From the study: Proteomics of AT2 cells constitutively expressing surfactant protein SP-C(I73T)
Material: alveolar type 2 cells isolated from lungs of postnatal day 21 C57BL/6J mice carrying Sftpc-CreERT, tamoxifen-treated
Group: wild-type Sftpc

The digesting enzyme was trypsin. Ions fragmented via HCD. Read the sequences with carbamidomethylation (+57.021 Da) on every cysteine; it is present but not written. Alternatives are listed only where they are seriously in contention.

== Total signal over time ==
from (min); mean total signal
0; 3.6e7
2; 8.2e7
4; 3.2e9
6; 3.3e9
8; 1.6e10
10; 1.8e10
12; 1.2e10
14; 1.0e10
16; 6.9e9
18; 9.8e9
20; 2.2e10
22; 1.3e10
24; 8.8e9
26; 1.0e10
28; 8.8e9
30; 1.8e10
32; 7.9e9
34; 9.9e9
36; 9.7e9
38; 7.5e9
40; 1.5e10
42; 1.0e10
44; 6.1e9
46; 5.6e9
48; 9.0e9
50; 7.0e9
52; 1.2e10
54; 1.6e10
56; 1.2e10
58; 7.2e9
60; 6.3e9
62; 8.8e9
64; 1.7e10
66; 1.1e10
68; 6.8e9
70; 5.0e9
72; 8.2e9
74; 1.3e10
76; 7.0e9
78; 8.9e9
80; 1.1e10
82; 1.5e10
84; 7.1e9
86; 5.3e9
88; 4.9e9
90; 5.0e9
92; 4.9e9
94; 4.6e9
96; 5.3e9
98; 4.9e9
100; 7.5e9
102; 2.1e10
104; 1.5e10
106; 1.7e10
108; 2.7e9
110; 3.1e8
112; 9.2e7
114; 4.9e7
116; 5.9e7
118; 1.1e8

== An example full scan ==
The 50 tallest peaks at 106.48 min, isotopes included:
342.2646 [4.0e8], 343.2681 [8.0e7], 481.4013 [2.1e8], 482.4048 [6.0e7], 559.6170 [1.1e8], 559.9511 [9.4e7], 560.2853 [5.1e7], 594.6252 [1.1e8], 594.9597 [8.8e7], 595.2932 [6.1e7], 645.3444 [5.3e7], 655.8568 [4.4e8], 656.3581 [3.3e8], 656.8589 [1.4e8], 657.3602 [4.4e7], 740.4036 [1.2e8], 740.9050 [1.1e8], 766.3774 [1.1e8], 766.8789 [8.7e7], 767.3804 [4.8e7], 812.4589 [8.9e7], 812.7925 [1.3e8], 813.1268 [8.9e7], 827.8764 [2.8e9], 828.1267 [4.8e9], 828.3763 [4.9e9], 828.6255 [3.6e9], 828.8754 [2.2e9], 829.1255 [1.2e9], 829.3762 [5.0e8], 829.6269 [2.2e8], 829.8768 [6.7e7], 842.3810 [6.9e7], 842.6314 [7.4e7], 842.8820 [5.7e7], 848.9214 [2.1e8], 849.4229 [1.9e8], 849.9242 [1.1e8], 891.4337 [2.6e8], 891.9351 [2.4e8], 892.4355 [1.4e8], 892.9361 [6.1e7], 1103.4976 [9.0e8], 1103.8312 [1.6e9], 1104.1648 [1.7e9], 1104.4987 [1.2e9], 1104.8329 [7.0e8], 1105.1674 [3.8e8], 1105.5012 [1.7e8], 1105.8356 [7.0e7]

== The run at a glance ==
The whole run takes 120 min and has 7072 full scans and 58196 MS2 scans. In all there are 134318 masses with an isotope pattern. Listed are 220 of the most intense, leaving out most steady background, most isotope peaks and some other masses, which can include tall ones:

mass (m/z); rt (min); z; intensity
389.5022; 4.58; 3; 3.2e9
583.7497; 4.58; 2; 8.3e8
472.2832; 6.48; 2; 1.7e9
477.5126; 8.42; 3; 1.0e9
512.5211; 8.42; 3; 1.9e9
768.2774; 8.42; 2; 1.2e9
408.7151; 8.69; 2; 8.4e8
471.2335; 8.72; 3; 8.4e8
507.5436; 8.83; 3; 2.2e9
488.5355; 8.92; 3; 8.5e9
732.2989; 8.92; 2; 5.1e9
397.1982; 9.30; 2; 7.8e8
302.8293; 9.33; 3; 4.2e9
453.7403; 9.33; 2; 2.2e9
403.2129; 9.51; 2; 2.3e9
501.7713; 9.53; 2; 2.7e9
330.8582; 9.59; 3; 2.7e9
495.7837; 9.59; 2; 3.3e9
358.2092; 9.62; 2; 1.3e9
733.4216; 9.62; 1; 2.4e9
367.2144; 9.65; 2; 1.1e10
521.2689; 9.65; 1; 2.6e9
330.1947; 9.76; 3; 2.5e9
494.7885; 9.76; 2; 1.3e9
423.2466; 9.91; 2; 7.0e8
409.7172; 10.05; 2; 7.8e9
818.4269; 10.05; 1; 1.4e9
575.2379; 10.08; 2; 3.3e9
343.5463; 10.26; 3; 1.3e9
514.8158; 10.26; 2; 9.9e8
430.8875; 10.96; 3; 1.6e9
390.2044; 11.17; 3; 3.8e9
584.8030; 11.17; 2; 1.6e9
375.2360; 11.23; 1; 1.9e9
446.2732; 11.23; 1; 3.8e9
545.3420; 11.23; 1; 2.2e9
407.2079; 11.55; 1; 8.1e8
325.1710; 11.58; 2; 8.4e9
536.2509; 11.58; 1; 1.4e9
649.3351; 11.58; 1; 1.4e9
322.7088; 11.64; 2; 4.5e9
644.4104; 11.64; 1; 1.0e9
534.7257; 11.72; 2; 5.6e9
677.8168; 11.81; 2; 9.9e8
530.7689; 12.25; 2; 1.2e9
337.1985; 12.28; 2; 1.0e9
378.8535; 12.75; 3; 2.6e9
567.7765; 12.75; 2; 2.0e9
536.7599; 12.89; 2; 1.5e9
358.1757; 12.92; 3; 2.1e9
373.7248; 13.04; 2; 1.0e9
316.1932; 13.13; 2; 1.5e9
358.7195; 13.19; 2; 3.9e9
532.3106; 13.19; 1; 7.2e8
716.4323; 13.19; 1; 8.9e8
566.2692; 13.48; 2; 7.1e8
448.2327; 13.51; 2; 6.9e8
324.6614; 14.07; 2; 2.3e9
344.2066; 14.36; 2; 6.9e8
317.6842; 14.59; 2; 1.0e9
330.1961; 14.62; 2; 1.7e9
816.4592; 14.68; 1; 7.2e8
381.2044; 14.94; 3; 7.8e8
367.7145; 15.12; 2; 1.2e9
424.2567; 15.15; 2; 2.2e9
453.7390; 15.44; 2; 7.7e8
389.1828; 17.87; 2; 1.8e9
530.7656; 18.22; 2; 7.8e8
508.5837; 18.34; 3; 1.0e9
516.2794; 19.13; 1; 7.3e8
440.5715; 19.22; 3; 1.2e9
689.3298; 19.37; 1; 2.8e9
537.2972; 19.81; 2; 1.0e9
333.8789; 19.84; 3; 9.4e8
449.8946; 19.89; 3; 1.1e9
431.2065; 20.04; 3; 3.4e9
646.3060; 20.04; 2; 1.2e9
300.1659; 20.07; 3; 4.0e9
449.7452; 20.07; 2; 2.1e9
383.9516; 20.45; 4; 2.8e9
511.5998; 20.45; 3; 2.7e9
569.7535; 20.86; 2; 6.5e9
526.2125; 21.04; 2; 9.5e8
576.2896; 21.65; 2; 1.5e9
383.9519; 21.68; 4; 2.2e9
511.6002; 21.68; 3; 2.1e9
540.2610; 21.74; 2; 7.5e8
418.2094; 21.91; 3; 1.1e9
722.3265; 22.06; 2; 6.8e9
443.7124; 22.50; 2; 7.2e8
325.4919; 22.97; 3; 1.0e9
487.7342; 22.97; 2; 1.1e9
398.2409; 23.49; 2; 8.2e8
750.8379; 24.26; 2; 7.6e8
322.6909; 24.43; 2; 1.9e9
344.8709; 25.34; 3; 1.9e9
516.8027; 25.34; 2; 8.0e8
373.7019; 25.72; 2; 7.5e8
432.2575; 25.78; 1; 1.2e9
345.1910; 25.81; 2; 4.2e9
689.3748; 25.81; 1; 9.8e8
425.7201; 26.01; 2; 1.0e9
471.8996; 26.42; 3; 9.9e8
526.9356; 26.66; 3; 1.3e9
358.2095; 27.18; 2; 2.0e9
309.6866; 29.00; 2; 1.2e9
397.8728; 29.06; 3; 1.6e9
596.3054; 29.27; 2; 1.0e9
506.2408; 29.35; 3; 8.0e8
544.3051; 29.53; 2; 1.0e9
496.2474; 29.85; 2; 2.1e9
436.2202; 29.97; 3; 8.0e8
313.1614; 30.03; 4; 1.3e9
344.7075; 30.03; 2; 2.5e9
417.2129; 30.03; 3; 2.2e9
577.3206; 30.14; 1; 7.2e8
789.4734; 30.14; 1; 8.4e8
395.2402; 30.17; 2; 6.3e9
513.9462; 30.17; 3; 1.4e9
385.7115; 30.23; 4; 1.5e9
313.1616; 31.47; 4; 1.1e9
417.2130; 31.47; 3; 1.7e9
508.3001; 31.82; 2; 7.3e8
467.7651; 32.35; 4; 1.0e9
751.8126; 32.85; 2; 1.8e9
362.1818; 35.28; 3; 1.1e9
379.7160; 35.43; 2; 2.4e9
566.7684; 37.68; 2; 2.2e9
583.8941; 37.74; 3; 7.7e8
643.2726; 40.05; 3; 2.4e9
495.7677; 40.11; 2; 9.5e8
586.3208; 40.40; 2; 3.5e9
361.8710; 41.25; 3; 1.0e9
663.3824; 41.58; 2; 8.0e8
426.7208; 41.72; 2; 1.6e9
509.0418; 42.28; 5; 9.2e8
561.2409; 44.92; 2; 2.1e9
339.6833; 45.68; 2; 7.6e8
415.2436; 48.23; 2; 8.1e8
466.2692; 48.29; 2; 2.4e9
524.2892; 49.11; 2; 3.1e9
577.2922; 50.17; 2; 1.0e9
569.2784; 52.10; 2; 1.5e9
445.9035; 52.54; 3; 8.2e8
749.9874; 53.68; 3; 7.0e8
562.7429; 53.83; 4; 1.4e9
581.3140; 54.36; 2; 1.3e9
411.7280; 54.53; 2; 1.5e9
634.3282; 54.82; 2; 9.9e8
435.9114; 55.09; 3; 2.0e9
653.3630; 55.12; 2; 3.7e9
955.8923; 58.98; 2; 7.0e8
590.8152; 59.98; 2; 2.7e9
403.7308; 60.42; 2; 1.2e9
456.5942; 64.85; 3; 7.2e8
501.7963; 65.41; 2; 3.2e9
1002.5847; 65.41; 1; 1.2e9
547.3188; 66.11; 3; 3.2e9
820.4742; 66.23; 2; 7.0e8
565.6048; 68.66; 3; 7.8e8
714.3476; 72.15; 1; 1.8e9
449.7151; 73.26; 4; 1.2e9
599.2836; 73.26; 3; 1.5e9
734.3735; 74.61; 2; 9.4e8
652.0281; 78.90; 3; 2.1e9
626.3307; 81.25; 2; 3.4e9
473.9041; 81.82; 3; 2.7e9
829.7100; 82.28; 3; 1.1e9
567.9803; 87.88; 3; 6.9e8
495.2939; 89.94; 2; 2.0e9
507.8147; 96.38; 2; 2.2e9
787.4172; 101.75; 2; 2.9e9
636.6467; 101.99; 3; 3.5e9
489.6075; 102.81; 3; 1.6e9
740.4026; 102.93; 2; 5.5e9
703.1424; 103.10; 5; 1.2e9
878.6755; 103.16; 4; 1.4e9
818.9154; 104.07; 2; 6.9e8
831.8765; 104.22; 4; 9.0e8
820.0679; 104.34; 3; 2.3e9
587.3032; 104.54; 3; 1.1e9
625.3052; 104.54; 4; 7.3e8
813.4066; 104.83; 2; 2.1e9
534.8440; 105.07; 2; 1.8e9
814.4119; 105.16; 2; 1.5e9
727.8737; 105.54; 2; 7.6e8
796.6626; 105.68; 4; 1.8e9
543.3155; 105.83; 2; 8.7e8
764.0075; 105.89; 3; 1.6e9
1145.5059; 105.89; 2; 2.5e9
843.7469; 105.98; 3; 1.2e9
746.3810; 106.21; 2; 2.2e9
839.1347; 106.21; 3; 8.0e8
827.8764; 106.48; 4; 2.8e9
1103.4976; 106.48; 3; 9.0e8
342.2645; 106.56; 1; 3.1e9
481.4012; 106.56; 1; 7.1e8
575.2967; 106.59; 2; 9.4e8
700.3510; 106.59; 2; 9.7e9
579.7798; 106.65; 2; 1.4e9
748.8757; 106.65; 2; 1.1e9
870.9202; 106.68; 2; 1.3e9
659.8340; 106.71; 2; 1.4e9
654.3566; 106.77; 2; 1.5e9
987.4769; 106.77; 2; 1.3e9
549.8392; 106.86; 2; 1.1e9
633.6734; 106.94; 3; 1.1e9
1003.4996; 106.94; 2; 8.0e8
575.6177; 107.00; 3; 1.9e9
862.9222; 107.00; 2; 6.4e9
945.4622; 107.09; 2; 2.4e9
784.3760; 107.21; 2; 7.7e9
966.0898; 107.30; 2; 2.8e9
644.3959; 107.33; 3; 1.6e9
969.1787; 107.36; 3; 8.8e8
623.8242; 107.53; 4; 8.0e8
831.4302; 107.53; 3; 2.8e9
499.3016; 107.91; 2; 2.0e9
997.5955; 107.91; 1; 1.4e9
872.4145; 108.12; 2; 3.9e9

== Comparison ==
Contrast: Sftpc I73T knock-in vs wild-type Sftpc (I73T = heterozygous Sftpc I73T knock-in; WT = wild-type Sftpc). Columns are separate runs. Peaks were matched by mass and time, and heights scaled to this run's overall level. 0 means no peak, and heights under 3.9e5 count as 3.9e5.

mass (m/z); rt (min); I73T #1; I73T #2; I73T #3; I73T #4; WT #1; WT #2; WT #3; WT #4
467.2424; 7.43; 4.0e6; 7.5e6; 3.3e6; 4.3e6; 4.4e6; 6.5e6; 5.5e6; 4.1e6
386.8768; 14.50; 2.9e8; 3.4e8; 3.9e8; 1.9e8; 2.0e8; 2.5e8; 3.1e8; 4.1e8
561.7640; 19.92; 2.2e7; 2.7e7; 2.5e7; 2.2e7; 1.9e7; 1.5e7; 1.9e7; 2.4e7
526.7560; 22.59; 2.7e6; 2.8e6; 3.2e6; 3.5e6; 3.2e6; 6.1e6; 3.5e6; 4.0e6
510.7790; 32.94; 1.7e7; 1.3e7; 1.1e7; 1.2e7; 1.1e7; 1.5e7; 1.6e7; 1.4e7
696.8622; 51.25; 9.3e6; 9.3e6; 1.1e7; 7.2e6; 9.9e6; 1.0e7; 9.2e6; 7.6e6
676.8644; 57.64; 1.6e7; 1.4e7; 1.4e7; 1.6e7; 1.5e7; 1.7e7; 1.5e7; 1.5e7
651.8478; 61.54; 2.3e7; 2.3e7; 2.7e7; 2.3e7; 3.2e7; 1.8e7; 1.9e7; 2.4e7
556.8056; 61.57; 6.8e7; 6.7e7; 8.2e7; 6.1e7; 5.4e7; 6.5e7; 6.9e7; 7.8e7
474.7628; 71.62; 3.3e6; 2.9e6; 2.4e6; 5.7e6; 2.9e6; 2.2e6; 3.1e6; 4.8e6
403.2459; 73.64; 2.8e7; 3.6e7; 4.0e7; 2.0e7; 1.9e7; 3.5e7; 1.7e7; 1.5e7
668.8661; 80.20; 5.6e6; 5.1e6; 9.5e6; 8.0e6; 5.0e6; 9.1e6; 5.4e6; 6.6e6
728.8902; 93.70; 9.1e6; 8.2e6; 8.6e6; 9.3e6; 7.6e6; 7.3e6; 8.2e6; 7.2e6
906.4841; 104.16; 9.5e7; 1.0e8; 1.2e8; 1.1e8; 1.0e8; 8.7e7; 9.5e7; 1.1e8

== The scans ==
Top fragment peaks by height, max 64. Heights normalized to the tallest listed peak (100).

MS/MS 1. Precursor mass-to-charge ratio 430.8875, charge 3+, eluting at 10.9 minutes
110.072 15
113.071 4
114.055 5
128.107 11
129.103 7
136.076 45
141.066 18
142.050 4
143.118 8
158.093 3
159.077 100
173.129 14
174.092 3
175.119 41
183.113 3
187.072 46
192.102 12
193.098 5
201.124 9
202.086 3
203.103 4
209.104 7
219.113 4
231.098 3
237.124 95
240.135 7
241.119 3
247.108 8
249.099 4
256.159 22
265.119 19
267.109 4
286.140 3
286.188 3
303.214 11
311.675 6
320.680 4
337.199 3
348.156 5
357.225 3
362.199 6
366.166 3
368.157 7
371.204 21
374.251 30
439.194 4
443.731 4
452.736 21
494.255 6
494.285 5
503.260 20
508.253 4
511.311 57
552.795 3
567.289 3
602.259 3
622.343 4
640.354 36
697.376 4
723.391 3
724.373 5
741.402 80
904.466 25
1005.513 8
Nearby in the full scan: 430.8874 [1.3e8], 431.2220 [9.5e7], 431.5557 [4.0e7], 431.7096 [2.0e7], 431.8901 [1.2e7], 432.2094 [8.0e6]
Proposed peptide: DAVTYTEHAKR (prob. 99%)
Fragment ions:
immonium H	110.072
immonium Y	136.076
y1-17	158.093
a2	159.077
VT-28 internal	173.129
y1	175.119
VT-18 internal	183.113
b2	187.072
VT internal	201.124
TE-28 internal	203.103
HA internal	209.104
TE internal	231.098
TY-28 internal	237.124
TY-18 internal	247.108
EH-18 internal	249.099
y4^2	256.159
TY internal	265.119
EH internal	267.109
b3	286.140
y2-17	286.188
y2	303.214
y5-18^2	311.675
y5^2	320.680
HAK internal	337.199
TYT-18 internal	348.156
y3-17	357.225
y6-18^2	362.199
TYT internal	366.166
TEH internal	368.157
y6^2	371.204
y3	374.251
TEHA internal	439.194
y7-18^2	443.731
y7^2	452.736
y8-18^2	494.255
y4-17	494.285
y8^2	503.260
y4	511.311
y9^2	552.795
y5-18	622.343
y5	640.354
y6-18	723.391
y6-17	724.373
y6	741.402
y7	904.466
y8	1005.513

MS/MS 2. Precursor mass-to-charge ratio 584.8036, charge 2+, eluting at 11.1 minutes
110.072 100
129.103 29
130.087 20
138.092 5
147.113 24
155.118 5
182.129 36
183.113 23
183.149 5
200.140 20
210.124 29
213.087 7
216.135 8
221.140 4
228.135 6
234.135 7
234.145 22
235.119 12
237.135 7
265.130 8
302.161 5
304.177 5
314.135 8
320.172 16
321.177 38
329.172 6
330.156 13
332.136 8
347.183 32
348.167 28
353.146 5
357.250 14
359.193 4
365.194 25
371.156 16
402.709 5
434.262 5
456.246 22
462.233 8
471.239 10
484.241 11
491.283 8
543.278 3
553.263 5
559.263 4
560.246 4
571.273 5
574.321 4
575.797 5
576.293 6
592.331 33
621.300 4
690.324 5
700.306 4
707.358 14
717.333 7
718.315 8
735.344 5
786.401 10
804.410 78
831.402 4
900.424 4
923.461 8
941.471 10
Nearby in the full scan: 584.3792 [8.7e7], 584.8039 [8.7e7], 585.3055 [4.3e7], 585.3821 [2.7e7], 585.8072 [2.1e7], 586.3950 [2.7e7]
Proposed peptide: QVHPDTGISSK (prob. 99%)
Fragment ions:
immonium H	110.072
y1-18	129.103
y1-17	130.087
y1	147.113
a2	200.140
b2-18	210.124
PD internal	213.087
y2-18	216.135
b2	228.135
y2	234.145
HP internal	235.119
VH internal	237.135
PDT internal	314.135
y3	321.177
b3-18	347.183
b3-17	348.167
TGIS internal	359.193
b3	365.194
PDTG internal	371.156
y8^2	402.709
y4	434.262
y9-18^2	462.233
y9^2	471.239
PDTGI internal	484.241
y5	491.283
b5-18	559.263
b5-17	560.246
PDTGIS internal	571.273
y6-18	574.321
p-18^2	575.797
p-17^2	576.293
y6	592.331
y7	707.358
b7-18	717.333
b7-17	718.315
b7	735.344
y8-18	786.401
y8	804.410
b8-17	831.402
y9-18	923.461
y9	941.471

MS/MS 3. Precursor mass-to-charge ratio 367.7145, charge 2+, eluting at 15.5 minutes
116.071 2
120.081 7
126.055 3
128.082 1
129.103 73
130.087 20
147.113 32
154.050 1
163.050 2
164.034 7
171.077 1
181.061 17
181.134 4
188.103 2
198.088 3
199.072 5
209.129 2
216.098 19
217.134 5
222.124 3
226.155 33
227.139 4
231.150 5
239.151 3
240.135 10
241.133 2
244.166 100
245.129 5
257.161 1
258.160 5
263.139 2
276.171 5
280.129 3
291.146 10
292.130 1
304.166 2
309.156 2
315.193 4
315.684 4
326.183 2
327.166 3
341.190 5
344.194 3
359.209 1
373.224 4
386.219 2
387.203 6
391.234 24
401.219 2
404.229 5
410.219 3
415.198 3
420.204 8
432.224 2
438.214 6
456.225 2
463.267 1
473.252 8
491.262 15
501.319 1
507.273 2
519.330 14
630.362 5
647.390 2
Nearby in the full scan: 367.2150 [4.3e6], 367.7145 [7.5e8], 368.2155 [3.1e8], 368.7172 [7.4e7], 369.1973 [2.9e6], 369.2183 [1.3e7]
Proposed peptide: KASGFPK (prob. 65%)
Fragment ions:
immonium F	120.081
y1-18	129.103
y1-17	130.087
y1	147.113
ASG-18 internal	198.088
ASG internal	216.098
FP-28 internal	217.134
y2-18	226.155
y2-17	227.139
y2	244.166
FP internal	245.129
SGF internal	292.130
b4-18	326.183
b4-17	327.166
b4	344.194
y3-18	373.224
y3	391.234
a5	463.267
b5-18	473.252
b5	491.262

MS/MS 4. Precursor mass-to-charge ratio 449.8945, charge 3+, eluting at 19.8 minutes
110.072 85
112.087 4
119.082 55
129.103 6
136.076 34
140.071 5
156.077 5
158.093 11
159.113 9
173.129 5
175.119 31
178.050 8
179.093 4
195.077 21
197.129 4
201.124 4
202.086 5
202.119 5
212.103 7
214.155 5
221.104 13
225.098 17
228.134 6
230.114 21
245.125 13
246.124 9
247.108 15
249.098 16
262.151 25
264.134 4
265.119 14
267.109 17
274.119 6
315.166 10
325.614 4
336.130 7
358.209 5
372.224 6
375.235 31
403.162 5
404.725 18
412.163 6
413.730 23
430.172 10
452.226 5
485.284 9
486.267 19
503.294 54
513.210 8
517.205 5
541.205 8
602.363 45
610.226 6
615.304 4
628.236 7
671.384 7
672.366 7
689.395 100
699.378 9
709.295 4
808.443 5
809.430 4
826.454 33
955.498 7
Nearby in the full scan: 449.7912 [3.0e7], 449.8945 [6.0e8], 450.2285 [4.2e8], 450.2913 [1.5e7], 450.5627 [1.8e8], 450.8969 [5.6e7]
Proposed peptide: TQYEHSVQISR (prob. 99%)
Fragment ions:
immonium H	110.072
immonium R-17	112.087
immonium Y	136.076
y1-17	158.093
IS-28 internal	173.129
y1	175.119
IS internal	201.124
a2	202.119
b2-18	212.103
HS internal	225.098
VQ internal	228.134
b2	230.114
y2-17	245.125
EH-18 internal	249.098
y2	262.151
EH internal	267.109
SVQ internal	315.166
y3-17	358.209
y3	375.235
y7-18^2	404.725
YEH-18 internal	412.163
y7^2	413.730
YEH internal	430.172
HSVQ internal	452.226
y4-18	485.284
y4-17	486.267
y4	503.294
YEHS internal	517.205
y5	602.363
y10-17^2	615.304
y6-18	671.384
y6-17	672.366
y6	689.395
y7-18	808.443
y7-17	809.430
y7	826.454
y8	955.498

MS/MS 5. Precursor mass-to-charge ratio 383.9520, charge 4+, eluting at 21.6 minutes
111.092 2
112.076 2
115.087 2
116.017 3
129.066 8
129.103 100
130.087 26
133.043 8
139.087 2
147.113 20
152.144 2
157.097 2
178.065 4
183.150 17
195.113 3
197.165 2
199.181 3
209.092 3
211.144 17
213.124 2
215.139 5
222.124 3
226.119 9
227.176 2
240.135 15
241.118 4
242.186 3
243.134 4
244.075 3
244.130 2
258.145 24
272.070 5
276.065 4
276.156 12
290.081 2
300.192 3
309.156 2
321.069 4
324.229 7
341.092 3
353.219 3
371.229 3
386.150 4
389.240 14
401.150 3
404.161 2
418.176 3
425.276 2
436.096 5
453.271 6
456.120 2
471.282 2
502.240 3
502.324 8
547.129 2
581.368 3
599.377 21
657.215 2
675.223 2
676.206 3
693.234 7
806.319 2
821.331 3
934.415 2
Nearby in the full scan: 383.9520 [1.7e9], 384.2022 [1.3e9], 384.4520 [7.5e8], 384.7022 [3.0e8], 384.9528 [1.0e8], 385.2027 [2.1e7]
Proposed peptide: LKECCDKPLLEK (prob. 99%)
Fragment ions:
y1-18	129.103
y1-17	130.087
immonium C(cam)	133.043
y1	147.113
b2	242.186
y2-18	258.145
y2	276.156
y5^2	300.192
PLL internal	324.229
b3-18	353.219
b3	371.229
y3	389.240
CDK internal	404.161
KEC internal	418.176
CCD internal	436.096
PLLE internal	453.271
y4	502.324
y5-18	581.368
y5	599.377
b6	806.319
b7	934.415

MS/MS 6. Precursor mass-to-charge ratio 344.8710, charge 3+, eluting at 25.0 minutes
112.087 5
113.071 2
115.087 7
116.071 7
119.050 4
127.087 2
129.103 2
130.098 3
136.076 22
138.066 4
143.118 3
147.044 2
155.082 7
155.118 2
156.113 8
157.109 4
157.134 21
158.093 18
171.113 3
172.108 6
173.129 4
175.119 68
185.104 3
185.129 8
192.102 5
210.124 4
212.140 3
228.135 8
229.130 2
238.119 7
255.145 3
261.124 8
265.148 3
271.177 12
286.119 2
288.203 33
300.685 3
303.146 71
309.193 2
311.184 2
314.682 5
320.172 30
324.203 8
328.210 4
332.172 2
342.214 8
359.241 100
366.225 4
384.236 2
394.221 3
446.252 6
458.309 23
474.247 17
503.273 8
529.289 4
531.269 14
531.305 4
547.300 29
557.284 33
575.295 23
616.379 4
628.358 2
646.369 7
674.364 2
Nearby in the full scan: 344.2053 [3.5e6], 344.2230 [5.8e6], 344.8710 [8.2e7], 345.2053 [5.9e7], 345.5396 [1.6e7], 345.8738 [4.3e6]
Proposed peptide: YRPGTVALR (prob. 99%)
Fragment ions:
immonium R-17	112.087
PG-28 internal	127.087
immonium Y	136.076
VA-28 internal	143.118
PG internal	155.082
y1-18	157.109
AL-28 internal	157.134
y1-17	158.093
VA internal	171.113
y1	175.119
AL internal	185.129
y2-17	271.177
y2	288.203
b2-17	303.146
RPG internal	311.184
b2	320.172
y3-17	342.214
y3	359.241
a4	446.252
y4	458.309
b4	474.247
a5	547.300
b5-18	557.284
b5	575.295
y6	616.379
a6	646.369
b6	674.364

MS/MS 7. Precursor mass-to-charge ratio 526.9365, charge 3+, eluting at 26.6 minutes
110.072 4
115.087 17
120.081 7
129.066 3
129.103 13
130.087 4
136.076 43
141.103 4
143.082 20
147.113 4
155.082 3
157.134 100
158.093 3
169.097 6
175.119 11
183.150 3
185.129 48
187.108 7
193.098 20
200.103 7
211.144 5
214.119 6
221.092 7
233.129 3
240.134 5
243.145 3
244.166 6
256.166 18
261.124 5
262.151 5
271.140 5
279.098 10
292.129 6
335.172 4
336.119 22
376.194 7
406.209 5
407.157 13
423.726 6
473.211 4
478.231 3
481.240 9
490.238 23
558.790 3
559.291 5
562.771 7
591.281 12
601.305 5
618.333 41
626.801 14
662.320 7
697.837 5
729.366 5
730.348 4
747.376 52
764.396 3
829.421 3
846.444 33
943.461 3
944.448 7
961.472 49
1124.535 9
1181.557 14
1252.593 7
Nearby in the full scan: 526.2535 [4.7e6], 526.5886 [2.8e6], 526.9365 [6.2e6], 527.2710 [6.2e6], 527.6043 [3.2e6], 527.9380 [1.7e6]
Proposed peptide: ALAAAGYDVEKNNSR (prob. 99%)
Fragment ions:
AA-28 internal	115.087
AG internal	129.066
immonium Y	136.076
AA internal	143.082
a2	157.134
y1-17	158.093
y1	175.119
b2	185.129
GY-28 internal	193.098
AAG internal	200.103
AAA internal	214.119
GY internal	221.092
KN internal	243.145
b3	256.166
y2	262.151
AAAG internal	271.140
YD internal	279.098
AGY internal	292.129
GYD internal	336.119
y3	376.194
AGYD internal	407.157
y7^2	423.726
y4-17	473.211
y8^2	481.240
y4	490.238
y9^2	562.771
y10^2	591.281
y5-17	601.305
y11^2	626.801
y12^2	662.320
y13^2	697.837
y6-18	729.366
y6-17	730.348
y6	747.376
y7-17	829.421
y7	846.444
b10-18	943.461
y8-17	944.448
b10	961.472
y9	1124.535
y10	1181.557
y11	1252.593

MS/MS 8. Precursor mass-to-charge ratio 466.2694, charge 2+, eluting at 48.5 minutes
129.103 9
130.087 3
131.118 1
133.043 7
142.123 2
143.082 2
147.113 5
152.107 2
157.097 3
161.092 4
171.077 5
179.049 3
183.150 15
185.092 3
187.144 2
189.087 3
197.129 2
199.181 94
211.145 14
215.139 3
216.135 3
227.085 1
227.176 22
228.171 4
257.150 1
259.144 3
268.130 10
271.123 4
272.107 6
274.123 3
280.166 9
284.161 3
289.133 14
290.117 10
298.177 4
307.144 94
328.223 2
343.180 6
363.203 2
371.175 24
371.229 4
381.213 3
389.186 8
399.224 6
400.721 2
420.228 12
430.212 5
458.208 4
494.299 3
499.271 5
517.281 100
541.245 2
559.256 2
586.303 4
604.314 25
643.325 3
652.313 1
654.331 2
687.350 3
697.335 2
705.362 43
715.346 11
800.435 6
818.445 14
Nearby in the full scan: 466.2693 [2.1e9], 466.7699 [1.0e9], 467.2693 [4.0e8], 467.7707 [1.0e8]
Proposed peptide: ILTSPLCK (prob. 99%)
Fragment ions:
y1-18	129.103
y1-17	130.087
immonium C(cam)	133.043
y1	147.113
SP-28 internal	157.097
TS-28 internal	161.092
TS-18 internal	171.077
PL-28 internal	183.150
SP internal	185.092
LT-28 internal	187.144
TS internal	189.087
LT-18 internal	197.129
a2	199.181
PL internal	211.145
LT internal	215.139
b2	227.176
y4^2	259.144
LC internal	274.123
SPL-18 internal	280.166
y2-18	289.133
y2-17	290.117
SPL internal	298.177
y2	307.144
b3	328.223
PLC internal	371.175
LTSP internal	399.224
y7-18^2	400.721
y3	420.228
SPLC internal	458.208
b5-18	494.299
y4-18	499.271
y4	517.281
y5-18	586.303
y5	604.314
y6-18	687.350
y6	705.362
y7-18	800.435
y7	818.445

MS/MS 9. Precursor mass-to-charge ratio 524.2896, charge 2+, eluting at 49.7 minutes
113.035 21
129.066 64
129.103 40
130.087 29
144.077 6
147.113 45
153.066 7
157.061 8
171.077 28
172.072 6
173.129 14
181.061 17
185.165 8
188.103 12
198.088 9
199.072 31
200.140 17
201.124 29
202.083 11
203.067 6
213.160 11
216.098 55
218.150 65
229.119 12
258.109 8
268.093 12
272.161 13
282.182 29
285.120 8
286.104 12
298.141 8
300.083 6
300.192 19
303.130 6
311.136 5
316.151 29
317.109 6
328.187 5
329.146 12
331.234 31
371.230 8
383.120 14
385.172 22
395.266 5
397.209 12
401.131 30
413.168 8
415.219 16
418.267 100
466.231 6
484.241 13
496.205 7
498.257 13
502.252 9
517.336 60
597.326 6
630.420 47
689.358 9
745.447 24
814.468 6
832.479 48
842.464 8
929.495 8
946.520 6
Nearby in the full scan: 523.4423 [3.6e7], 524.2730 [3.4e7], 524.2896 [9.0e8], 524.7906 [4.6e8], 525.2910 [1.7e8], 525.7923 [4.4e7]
Proposed peptide: TNSDLVSLAK (prob. 99%)
Fragment ions:
y1-18	129.103
y1-17	130.087
y1	147.113
LV-28 internal	185.165
a2	188.103
b2-18	198.088
b2-17	199.072
y2-18	200.140
y2-17	201.124
NS internal	202.083
SD internal	203.067
LV internal	213.160
b2	216.098
y2	218.150
DL internal	229.119
SLA internal	272.161
LVS-18 internal	282.182
b3-18	285.120
b3-17	286.104
SDL-18 internal	298.141
LVS internal	300.192
b3	303.130
SDL internal	316.151
NSD internal	317.109
DLV internal	328.187
y3	331.234
VSLA internal	371.230
b4-17	401.131
SDLV internal	415.219
y4	418.267
y5	517.336
y6	630.420
y7	745.447
y8-18	814.468
y8	832.479
y9-17	929.495
y9	946.520

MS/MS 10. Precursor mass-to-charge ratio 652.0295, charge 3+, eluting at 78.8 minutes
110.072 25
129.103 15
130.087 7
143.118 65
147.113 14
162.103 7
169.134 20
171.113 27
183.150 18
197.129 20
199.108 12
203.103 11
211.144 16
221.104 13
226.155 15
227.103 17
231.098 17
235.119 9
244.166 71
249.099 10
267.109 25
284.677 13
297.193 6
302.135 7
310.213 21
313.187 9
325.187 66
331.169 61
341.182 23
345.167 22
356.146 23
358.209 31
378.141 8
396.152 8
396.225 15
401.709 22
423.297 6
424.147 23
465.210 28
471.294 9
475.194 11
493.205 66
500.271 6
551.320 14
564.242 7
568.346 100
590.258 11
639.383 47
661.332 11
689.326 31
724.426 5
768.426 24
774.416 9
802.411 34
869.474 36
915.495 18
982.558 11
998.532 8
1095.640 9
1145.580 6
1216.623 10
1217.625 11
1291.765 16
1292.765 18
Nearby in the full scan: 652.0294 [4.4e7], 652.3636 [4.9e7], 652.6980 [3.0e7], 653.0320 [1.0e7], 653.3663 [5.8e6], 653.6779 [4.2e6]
Proposed peptide: VAPEEHPVLLTEAPLNPK (prob. 90%); alternatively VAPDEHPILLTEAPLNPK (prob. 5%)
Fragment ions (best match):
immonium H	110.072
y1-18	129.103
y1-17	130.087
a2	143.118
y1	147.113
PV-28 internal	169.134
b2	171.113
PL-28 internal	183.150
PV internal	197.129
PE-28 internal	199.108
TE-28 internal	203.103
PL internal	211.144
y2-18	226.155
PE internal	227.103
TE internal	231.098
HP internal	235.119
y2	244.166
EH-18 internal	249.099
EH internal	267.109
y5^2	284.677
TEA internal	302.135
PVL internal	310.213
PLN internal	325.187
y3-17	341.182
PEE internal	356.146
y3	358.209
EEH-18 internal	378.141
EEH internal	396.152
APLN internal	396.225
PVLL internal	423.297
y4	471.294
PEEH internal	493.205
y5-17	551.320
y5	568.346
PEEHP internal	590.258
y6	639.383
PEEHPV internal	689.326
y7	768.426
y8	869.474
y9	982.558
y10	1095.640
y12	1291.765
y12+i	1292.765

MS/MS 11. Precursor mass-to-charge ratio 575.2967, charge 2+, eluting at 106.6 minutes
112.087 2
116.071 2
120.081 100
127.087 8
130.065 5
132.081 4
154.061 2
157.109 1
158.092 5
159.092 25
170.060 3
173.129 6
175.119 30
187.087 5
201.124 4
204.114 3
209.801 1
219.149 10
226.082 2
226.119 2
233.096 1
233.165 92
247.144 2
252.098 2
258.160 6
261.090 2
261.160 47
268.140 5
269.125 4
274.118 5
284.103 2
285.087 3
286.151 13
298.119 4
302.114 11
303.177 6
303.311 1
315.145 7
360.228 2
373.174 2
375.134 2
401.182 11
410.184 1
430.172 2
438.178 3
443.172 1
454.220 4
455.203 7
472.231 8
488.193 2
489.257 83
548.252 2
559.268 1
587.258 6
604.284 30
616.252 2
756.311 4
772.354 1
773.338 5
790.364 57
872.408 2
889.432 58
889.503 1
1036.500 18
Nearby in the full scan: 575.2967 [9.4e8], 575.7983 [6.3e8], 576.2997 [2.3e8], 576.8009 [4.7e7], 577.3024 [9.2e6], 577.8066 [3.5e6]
Proposed peptide: IFVWDWQR (prob. 99%)
Fragment ions:
immonium R-17	112.087
immonium F	120.081
y1-18	157.109
y1-17	158.092
immonium W	159.092
y1	175.119
FV-28 internal	219.149
a2	233.165
FV internal	247.144
b2	261.160
WD-28 internal	274.118
y2-17	286.151
WD internal	302.114
y2	303.177
WQ internal	315.145
b3	360.228
VWD internal	401.182
DWQ internal	430.172
y3-17	472.231
WDW internal	488.193
y3	489.257
FVWD internal	548.252
y4-17	587.258
y4	604.284
WDWQ internal	616.252
y5-18	772.354
y5-17	773.338
y5	790.364
y6-17	872.408
y6	889.432
y7	1036.500

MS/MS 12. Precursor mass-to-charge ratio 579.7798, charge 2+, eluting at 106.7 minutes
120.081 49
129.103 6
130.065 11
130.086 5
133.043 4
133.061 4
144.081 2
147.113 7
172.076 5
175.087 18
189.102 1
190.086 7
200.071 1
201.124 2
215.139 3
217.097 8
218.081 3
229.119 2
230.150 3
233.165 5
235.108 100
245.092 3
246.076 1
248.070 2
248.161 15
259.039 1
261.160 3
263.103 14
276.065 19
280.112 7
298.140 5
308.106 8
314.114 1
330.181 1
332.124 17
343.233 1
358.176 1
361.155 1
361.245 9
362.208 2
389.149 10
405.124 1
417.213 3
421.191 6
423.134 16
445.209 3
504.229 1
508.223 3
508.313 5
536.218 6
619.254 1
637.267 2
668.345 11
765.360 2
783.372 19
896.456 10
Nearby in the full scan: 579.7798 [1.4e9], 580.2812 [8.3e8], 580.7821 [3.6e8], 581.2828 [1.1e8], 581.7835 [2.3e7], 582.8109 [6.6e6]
Proposed peptide: DFIDCFLTK (prob. 99%)
Fragment ions:
immonium F	120.081
y1-18	129.103
y1-17	130.086
immonium C(cam)	133.043
y1	147.113
ID-28 internal	201.124
LT internal	215.139
ID internal	229.119
y2-18	230.150
FI-28 internal	233.165
a2	235.108
b2-18	245.092
DC-28 internal	248.070
y2	248.161
FI internal	261.160
b2	263.103
DC internal	276.065
CF-28 internal	280.112
CF internal	308.106
y3-18	343.233
b3-18	358.176
y3	361.245
FLT internal	362.208
IDC internal	389.149
CFL internal	421.191
DCF internal	423.134
y4	508.313
FIDC internal	536.218
y5	668.345
y6-18	765.360
y6	783.372
y7	896.456

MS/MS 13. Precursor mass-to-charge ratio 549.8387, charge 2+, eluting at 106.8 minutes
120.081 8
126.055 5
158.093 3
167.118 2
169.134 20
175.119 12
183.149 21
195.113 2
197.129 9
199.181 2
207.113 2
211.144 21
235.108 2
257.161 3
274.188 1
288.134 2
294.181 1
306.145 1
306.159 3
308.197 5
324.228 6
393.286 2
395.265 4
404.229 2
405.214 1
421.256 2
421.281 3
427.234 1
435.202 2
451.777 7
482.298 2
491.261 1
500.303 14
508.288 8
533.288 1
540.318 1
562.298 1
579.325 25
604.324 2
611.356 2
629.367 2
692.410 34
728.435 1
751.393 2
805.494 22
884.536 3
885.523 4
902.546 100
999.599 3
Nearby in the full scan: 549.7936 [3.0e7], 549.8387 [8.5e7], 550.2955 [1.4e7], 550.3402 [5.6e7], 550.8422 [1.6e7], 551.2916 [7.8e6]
Proposed peptide: VPPLIASFVR (prob. 99%)
Fragment ions:
immonium F	120.081
y1-17	158.093
PP-28 internal	167.118
a2	169.134
y1	175.119
PL-28 internal	183.149
PP internal	195.113
b2	197.129
SF-28 internal	207.113
PL internal	211.144
SF internal	235.108
y2-17	257.161
y2	274.188
ASF-18 internal	288.134
b3	294.181
ASF internal	306.145
PPL internal	308.197
PLI internal	324.228
PLIA internal	395.265
y3-17	404.229
ASFV internal	405.214
y3	421.256
PPLI internal	421.281
y8^2	451.777
PLIAS internal	482.298
y4-17	491.261
y9^2	500.303
y4	508.288
y5-17	562.298
y5	579.325
PLIASF internal	629.367
y6	692.410
y7	805.494
y8-18	884.536
y8-17	885.523
y8	902.546
y9	999.599

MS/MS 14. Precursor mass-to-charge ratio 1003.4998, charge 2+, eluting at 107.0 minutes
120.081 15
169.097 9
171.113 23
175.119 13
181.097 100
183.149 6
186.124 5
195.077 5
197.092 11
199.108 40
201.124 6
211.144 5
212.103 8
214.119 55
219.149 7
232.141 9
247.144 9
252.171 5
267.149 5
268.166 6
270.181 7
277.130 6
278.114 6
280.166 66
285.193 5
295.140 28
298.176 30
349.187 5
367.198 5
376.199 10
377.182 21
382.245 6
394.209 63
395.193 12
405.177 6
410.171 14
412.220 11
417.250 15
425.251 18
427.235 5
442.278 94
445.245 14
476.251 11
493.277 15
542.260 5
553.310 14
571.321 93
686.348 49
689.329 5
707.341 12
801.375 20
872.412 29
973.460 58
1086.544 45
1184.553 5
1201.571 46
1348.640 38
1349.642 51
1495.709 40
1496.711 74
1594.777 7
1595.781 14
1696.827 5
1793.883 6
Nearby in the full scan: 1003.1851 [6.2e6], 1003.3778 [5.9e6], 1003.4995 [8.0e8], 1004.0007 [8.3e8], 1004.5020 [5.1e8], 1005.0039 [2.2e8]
Proposed peptide: VNPTVFFDITADDEPLGR (prob. 99%)
Fragment ions:
immonium F	120.081
LG internal	171.113
y1	175.119
PT-18 internal	181.097
PL-28 internal	183.149
a2	186.124
b2-17	197.092
PT internal	199.108
TV internal	201.124
PL internal	211.144
NP internal	212.103
b2	214.119
VF-28 internal	219.149
y2	232.141
VF internal	247.144
PLG internal	268.166
PTV-18 internal	280.166
PTV internal	298.176
b4-18	394.209
b4-17	395.193
FFD internal	410.171
b4	412.220
y4-17	425.251
y4	442.278
PTVF internal	445.245
b5-18	493.277
y5-18	553.310
y5	571.321
y6	686.348
PTVFFD internal	707.341
y7	801.375
y8	872.412
y9	973.460
y10	1086.544
y11-17	1184.553
y11	1201.571
y12	1348.640
y12+i	1349.642
y13	1495.709
y14	1594.777

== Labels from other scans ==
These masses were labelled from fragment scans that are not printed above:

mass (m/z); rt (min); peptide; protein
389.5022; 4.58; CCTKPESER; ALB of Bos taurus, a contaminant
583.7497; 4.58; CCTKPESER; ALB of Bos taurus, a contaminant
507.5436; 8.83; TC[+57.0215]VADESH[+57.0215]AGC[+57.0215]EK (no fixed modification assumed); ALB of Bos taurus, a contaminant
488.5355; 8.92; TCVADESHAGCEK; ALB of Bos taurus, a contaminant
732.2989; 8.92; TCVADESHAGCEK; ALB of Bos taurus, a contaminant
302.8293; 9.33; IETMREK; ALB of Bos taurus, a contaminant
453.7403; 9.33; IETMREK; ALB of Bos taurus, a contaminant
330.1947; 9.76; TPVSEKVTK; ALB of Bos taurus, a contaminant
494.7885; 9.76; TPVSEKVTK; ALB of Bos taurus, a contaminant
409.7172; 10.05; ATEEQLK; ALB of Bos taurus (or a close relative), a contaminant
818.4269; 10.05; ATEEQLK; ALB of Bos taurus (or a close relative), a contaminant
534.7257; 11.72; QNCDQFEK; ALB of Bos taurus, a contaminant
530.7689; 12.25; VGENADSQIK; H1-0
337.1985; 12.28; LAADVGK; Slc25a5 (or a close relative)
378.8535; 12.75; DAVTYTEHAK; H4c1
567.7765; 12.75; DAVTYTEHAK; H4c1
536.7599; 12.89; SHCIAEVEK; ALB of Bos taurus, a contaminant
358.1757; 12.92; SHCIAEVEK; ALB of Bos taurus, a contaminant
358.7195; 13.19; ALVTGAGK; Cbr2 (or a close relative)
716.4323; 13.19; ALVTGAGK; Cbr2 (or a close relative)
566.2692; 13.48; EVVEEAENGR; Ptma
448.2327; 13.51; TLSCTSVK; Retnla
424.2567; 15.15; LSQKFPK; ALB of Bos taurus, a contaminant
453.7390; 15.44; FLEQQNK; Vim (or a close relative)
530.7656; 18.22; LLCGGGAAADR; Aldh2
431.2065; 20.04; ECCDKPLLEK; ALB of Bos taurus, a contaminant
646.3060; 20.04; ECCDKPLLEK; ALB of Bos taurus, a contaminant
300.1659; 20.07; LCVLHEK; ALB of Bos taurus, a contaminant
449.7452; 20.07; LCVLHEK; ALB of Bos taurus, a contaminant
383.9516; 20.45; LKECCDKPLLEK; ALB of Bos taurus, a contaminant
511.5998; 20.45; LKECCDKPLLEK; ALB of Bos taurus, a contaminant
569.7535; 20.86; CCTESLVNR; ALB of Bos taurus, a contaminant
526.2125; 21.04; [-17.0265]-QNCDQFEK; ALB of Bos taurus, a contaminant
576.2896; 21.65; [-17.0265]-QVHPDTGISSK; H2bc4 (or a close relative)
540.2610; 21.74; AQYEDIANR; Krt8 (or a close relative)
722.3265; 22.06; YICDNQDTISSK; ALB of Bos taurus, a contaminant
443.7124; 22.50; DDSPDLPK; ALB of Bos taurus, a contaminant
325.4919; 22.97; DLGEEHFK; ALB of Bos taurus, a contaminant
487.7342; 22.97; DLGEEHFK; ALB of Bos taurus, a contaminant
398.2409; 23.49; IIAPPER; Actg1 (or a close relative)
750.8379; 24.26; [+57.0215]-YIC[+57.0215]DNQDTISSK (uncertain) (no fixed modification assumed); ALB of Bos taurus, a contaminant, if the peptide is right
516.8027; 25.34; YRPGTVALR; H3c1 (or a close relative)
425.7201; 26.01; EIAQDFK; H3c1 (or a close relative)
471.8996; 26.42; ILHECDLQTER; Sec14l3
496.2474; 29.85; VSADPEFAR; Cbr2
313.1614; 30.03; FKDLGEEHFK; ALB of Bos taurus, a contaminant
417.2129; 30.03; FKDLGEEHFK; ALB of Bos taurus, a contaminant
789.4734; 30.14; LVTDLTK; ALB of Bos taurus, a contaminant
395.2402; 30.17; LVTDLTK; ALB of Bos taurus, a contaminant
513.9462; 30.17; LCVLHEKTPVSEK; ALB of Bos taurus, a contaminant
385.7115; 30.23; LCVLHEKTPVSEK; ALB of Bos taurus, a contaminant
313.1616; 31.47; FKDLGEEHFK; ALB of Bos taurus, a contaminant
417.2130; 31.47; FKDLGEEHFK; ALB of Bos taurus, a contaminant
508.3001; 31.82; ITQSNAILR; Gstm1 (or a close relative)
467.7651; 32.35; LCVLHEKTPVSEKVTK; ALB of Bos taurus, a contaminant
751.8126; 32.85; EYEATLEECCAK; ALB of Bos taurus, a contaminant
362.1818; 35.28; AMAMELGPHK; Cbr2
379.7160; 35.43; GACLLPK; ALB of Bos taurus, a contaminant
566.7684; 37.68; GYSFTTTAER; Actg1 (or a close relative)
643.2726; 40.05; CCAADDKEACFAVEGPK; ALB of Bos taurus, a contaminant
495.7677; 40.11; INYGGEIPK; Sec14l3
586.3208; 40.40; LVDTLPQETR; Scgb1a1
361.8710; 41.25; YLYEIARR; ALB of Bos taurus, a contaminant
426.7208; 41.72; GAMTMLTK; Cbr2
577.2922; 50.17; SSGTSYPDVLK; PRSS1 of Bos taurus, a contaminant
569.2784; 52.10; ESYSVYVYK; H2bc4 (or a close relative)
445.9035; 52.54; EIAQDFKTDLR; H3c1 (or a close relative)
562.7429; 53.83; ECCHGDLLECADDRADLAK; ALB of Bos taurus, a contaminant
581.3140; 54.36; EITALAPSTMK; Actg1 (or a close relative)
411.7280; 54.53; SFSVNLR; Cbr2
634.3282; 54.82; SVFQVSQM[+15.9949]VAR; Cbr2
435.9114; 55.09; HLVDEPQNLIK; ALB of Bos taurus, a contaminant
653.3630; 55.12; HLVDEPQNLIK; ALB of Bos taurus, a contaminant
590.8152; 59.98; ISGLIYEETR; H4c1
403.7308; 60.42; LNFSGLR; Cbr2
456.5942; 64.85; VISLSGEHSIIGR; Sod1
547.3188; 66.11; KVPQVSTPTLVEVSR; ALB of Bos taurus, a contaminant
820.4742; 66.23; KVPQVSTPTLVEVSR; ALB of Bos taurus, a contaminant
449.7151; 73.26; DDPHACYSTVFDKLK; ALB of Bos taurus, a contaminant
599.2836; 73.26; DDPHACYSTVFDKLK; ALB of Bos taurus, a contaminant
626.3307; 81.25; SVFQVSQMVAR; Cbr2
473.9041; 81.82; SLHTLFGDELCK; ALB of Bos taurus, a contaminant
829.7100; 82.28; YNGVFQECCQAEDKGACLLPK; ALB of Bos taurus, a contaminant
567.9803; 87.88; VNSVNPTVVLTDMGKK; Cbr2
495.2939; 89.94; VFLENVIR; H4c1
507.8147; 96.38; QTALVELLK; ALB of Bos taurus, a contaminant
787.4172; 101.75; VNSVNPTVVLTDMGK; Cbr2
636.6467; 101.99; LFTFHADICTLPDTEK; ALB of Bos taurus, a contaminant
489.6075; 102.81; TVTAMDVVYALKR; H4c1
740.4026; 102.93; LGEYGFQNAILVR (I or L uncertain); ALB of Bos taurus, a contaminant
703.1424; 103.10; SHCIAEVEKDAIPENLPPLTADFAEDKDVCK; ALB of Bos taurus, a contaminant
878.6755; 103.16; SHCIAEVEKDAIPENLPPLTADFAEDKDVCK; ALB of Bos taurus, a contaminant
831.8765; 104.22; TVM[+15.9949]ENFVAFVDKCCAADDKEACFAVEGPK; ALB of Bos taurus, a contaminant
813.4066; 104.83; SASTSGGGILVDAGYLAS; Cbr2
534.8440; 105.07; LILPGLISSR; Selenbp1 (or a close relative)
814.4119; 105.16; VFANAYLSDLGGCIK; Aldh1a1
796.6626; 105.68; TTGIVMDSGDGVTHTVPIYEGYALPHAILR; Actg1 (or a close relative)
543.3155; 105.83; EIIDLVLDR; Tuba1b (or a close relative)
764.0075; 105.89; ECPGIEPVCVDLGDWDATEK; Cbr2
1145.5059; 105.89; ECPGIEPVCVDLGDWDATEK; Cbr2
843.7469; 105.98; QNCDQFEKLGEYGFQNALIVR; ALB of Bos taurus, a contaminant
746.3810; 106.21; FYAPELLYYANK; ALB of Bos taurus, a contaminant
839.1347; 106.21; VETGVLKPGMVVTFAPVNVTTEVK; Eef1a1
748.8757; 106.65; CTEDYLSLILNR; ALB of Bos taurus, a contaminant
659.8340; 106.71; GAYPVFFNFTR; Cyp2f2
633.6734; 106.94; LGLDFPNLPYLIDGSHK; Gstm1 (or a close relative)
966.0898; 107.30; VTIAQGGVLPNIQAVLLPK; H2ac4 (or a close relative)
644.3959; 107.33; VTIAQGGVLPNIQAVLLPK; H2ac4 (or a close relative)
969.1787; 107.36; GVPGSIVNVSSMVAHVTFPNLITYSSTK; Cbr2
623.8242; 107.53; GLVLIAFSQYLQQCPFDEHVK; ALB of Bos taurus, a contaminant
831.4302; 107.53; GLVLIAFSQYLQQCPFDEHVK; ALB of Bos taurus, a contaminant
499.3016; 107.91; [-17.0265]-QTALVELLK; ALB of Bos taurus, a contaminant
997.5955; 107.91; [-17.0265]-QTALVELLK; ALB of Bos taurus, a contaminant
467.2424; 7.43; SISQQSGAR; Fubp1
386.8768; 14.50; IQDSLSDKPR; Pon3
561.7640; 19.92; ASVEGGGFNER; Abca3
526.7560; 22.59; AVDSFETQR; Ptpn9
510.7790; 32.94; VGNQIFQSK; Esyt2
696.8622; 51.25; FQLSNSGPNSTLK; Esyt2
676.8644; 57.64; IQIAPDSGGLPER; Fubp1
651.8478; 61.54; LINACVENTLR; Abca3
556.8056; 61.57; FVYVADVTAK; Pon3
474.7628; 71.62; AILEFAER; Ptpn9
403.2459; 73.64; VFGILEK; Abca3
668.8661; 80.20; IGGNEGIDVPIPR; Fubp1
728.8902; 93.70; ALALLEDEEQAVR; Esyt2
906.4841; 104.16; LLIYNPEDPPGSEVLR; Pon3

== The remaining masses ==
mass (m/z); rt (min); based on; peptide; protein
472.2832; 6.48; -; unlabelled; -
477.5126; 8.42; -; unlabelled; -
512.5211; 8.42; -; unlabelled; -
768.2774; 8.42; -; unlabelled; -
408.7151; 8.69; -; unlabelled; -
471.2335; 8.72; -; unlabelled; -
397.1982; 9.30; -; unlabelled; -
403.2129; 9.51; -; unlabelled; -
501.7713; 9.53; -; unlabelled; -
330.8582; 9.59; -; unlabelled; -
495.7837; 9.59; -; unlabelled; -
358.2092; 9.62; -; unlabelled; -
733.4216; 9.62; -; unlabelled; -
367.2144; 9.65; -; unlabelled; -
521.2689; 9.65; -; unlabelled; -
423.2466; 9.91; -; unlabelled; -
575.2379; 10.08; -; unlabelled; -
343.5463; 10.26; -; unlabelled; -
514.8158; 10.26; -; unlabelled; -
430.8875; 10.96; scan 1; DAVTYTEHAKR; H4c1
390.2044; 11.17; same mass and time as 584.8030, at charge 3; QVHPDTGISSK; H2bc4 (or a close relative)
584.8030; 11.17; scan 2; QVHPDTGISSK; H2bc4 (or a close relative)
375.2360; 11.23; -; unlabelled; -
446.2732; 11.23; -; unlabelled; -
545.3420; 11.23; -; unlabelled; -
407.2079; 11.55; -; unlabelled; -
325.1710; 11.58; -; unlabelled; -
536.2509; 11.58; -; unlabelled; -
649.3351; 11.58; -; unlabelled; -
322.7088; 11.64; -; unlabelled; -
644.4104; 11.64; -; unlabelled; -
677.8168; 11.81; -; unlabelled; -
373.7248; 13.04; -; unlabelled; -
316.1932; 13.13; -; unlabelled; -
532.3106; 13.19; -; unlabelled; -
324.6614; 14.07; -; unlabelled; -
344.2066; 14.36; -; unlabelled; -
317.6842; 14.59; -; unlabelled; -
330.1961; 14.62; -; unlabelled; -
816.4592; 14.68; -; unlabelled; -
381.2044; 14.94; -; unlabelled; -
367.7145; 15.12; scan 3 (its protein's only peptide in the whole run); KASGFPK (uncertain); Alox5, if the peptide is right (rests on one peptide)
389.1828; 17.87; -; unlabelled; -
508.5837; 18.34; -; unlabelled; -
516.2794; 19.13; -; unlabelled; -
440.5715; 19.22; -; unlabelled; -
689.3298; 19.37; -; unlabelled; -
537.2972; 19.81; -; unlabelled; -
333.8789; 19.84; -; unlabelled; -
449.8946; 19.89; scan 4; TQYEHSVQISR; Sec14l3
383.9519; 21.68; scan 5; LKECCDKPLLEK; ALB of Bos taurus, a contaminant
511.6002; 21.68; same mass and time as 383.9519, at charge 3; LKECCDKPLLEK; ALB of Bos taurus, a contaminant
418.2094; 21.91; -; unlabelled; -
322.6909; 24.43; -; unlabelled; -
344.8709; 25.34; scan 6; YRPGTVALR; H3c1 (or a close relative)
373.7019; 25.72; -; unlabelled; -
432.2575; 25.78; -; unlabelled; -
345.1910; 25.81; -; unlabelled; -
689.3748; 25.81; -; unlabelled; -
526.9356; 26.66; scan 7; ALAAAGYDVEKNNSR; H1-4 (or a close relative)
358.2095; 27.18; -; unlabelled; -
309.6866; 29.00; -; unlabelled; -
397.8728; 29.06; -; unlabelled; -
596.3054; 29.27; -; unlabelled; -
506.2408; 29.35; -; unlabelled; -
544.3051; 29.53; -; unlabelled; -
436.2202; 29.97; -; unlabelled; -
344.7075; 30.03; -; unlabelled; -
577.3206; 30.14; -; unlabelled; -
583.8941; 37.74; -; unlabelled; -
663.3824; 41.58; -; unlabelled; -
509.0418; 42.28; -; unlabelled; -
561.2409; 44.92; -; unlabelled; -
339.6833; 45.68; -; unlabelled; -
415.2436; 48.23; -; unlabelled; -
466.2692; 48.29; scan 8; ILTSPLCK; Scgb1a1
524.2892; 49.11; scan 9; TNSDLVSLAK; Cbr2
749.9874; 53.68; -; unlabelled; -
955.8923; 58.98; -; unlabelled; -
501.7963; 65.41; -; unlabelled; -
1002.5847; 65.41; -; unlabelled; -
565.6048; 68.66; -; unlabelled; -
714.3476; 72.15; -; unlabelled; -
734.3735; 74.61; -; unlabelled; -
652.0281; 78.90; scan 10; VAPEEHPVLLTEAPLNPK; Actg1 (or a close relative)
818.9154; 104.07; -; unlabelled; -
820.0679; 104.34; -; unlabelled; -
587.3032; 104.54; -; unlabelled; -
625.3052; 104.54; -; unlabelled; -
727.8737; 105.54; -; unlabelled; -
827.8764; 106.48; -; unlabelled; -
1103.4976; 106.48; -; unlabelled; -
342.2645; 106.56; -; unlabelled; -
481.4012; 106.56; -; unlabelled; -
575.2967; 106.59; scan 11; IFVWDWQR; Selenbp1 (or a close relative)
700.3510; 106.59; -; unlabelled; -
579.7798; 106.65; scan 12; DFIDCFLTK; Cyp2f2
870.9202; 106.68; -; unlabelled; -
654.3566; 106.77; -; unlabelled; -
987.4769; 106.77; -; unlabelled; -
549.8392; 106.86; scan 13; VPPLIASFVR; Gsto1
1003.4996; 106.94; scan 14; VNPTVFFDITADDEPLGR; Ppia
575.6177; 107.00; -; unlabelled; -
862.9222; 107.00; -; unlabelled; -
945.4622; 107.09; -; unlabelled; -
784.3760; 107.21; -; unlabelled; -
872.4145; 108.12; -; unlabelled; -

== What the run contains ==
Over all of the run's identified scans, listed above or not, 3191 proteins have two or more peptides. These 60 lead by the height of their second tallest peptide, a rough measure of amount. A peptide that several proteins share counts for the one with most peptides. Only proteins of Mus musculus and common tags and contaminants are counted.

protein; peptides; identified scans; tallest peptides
Albumin (ALB, P02769, Bos taurus), a common contaminant; 247; 1674; 7.8e9 6.8e9 6.5e9
Carbonyl reductase [NADPH] 2 (Cbr2, P08074); 51; 249; 3.9e9 3.4e9 3.1e9
Histone H4 (H4c1, P62806); 34; 124; 2.7e9 2.7e9 2.6e9
Histone H2B type 1-C/E/G (H2bc4, Q6ZWY9) (or a close relative); 20; 140; 5.2e9 2.6e9 1.6e9
Histone H2A type 1-B (H2ac4, C0HKE1) (or a close relative); 19; 62; 2.8e9 2.5e9 6.6e8
Uteroglobin (Scgb1a1, Q06318); 7; 20; 3.5e9 2.4e9 5.7e8
Actin, cytoplasmic 2 (Actg1, P63260); 52; 152; 2.3e9 2.2e9 2.1e9
Histone H3.1 (H3c1, P68433); 18; 55; 1.9e9 1.7e9 1.7e9
Cytochrome P450 2F2 (Cyp2f2, P33267); 37; 76; 1.4e9 1.4e9 5.2e8
Histone H1.4 (H1-4, P43274); 29; 54; 2.6e9 1.3e9 6.3e8
Serine protease 1 (PRSS1, P00760, Bos taurus), a common contaminant; 18; 53; 1.0e9 1.0e9 6.8e8
SEC14-like 3 (S. cerevisiae) (Sec14l3, Q5SQ27); 39; 72; 1.1e9 9.9e8 9.5e8
Methanethiol oxidase (Selenbp1, P17563); 45; 100; 1.8e9 9.4e8 5.9e8
Elongation factor 1-alpha 1 (Eef1a1, P10126); 38; 71; 1.2e9 8.0e8 4.4e8
Glutathione S-transferase Mu 1 (Gstm1, P10649); 23; 38; 1.1e9 7.3e8 4.4e8
Peptidyl-prolyl cis-trans isomerase A (Ppia, P17742); 19; 42; 8.0e8 7.2e8 5.1e8
Aldehyde dehydrogenase, mitochondrial (Aldh2, P47738); 36; 56; 7.8e8 6.7e8 5.9e8
ADP/ATP translocase 2 (Slc25a5, P51881); 28; 43; 1.0e9 6.7e8 4.8e8
Aldehyde dehydrogenase 1A1 (Aldh1a1, P24549); 51; 87; 1.5e9 6.3e8 5.4e8
Tubulin beta-4B chain (Tubb4b, P68372); 33; 92; 5.7e8 5.5e8 5.4e8
Peroxiredoxin-6 (Prdx6, O08709); 27; 42; 6.5e8 5.2e8 3.8e8
Keratin, type II cytoskeletal 8 (Krt8, P11679); 41; 65; 7.5e8 5.0e8 4.6e8
Histone H1.0 (H1-0, P10922); 14; 24; 1.2e9 5.0e8 1.3e8
Carboxylesterase 1D (Ces1d, Q8VCT4); 35; 57; 6.3e8 4.8e8 4.6e8
Tubulin alpha-1B chain (Tuba1b, P05213) (or a close relative); 25; 46; 8.7e8 4.8e8 4.5e8
14-3-3 protein zeta/delta (Ywhaz, P63101); 19; 25; 5.4e8 4.8e8 4.7e8
Glyceraldehyde-3-phosphate dehydrogenase (Gapdh, P16858); 30; 56; 5.9e8 4.5e8 3.9e8
Protein disulfide-isomerase (P4hb, P09103); 54; 66; 7.4e8 4.4e8 2.9e8
Histone H1.2 (H1-2, P15864); 12; 15; 6.6e8 4.3e8 1.2e8
Myosin light polypeptide 6 (Myl6, Q60605); 14; 27; 7.4e8 4.2e8 3.0e8
ATP synthase F(1) complex catalytic subunit beta, mitochondrial (Atp5f1b, P56480); 33; 59; 6.2e8 4.1e8 4.0e8
Keratin, type II cytoskeletal 1 (KRT1, P04264, Homo sapiens), a common contaminant; 35; 41; 4.8e8 3.8e8 3.4e8
Peroxiredoxin-1 (Prdx1, P35700); 21; 37; 8.2e8 3.8e8 3.2e8
Triosephosphate isomerase (Tpi1, P17751); 17; 21; 4.0e8 3.7e8 2.4e8
Resistin-like alpha (Retnla, Q9EP95); 7; 11; 6.9e8 3.7e8 8.7e7
Heat shock cognate 71 kDa protein (Hspa8, P63017); 49; 67; 3.6e8 3.5e8 3.4e8
Keratin, type I cytoskeletal 19 (Krt19, P19001); 44; 66; 4.0e8 3.5e8 3.5e8
Superoxide dismutase [Cu-Zn] (Sod1, P08228); 16; 29; 7.2e8 3.5e8 1.8e8
Fatty acid synthase (Fasn, P19096); 122; 161; 4.6e8 3.4e8 2.9e8
Keratin, type I cytoskeletal 10 (KRT10, P13645, Homo sapiens), a common contaminant; 31; 34; 3.6e8 3.4e8 2.4e8
UbiE1 (Tmt1a, Q1XG79); 11; 16; 6.1e8 3.4e8 2.6e8
Glutathione S-transferase A4 (Gsta4, P24472); 10; 14; 3.5e8 3.4e8 2.2e8
Endoplasmic reticulum chaperone BiP (Hspa5, P20029); 48; 70; 3.5e8 3.3e8 2.9e8
14-3-3 protein epsilon (Ywhae, P62259); 27; 38; 5.3e8 3.3e8 3.0e8
Chitinase-like protein 4 (Chil4, Q91Z98); 26; 38; 5.1e8 3.3e8 2.3e8
Transgelin-2 (Tagln2, Q9WVA4); 19; 27; 5.1e8 3.3e8 3.0e8
Isocitrate dehydrogenase [NADP], mitochondrial (Idh2, P54071); 34; 52; 3.6e8 3.2e8 2.5e8
ATP synthase F(1) complex subunit alpha, mitochondrial (Atp5f1a, Q03265); 45; 70; 3.3e8 3.1e8 2.6e8
Protein disulfide-isomerase A3 (Pdia3, P27773); 44; 64; 5.0e8 3.1e8 2.0e8
Cytochrome b5 (Cyb5a, P56395); 9; 10; 3.3e8 3.1e8 2.3e8
Transketolase (Tkt, P40142); 39; 60; 3.6e8 3.0e8 2.5e8
Lysozyme C-1 (Lyz1, P17897); 10; 11; 5.6e8 3.0e8 1.0e8
Heat shock protein HSP 90-beta (Hsp90ab1, P11499); 46; 77; 4.2e8 2.9e8 2.8e8
Apolipoprotein A-I (APOA1, P15497, Bos taurus), a common contaminant; 36; 52; 3.4e8 2.9e8 1.6e8
Heterogeneous nuclear ribonucleoproteins A2/B1 (Hnrnpa2b1, O88569); 22; 33; 3.3e8 2.8e8 2.7e8
Fructose-bisphosphate aldolase A (Aldoa, P05064); 26; 31; 6.0e8 2.8e8 1.3e8
L-lactate dehydrogenase A chain (Ldha, P06151); 22; 29; 5.7e8 2.7e8 2.3e8
Malate dehydrogenase, cytoplasmic (Mdh1, P14152); 15; 17; 5.1e8 2.7e8 2.0e8
Ornithine aminotransferase, mitochondrial (Oat, P29758); 31; 34; 3.1e8 2.6e8 1.2e8
Ezrin (Ezr, P26040); 41; 51; 2.8e8 2.5e8 2.1e8

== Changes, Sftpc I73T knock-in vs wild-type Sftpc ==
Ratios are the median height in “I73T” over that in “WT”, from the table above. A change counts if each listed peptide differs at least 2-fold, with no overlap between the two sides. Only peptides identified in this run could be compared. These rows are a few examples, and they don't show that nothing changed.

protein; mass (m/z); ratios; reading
Phospholipid-transporting ATPase ABCA3 (Abca3, Q8R420); 651.8478, 561.7640, 403.2459; 1.1, 1.2, 1.8; no clear difference
Serum paraoxonase/lactonase 3 (Pon3, Q62087); 386.8768, 906.4841, 556.8056; 1.1, 1.1, 1; no clear difference
Far upstream element-binding protein 1 (Fubp1, Q91WJ8); 676.8644, 668.8661, 467.2424; 1, 1.1, 0.84; no clear difference
Extended synaptotagmin-2 (Esyt2, Q3TZZ7); 510.7790, 696.8622, 728.8902; 0.86, 0.97, 1.2; no clear difference
Tyrosine-protein phosphatase non-receptor type 9 (Ptpn9, O35239); 526.7560, 474.7628; 0.8, 1; no clear difference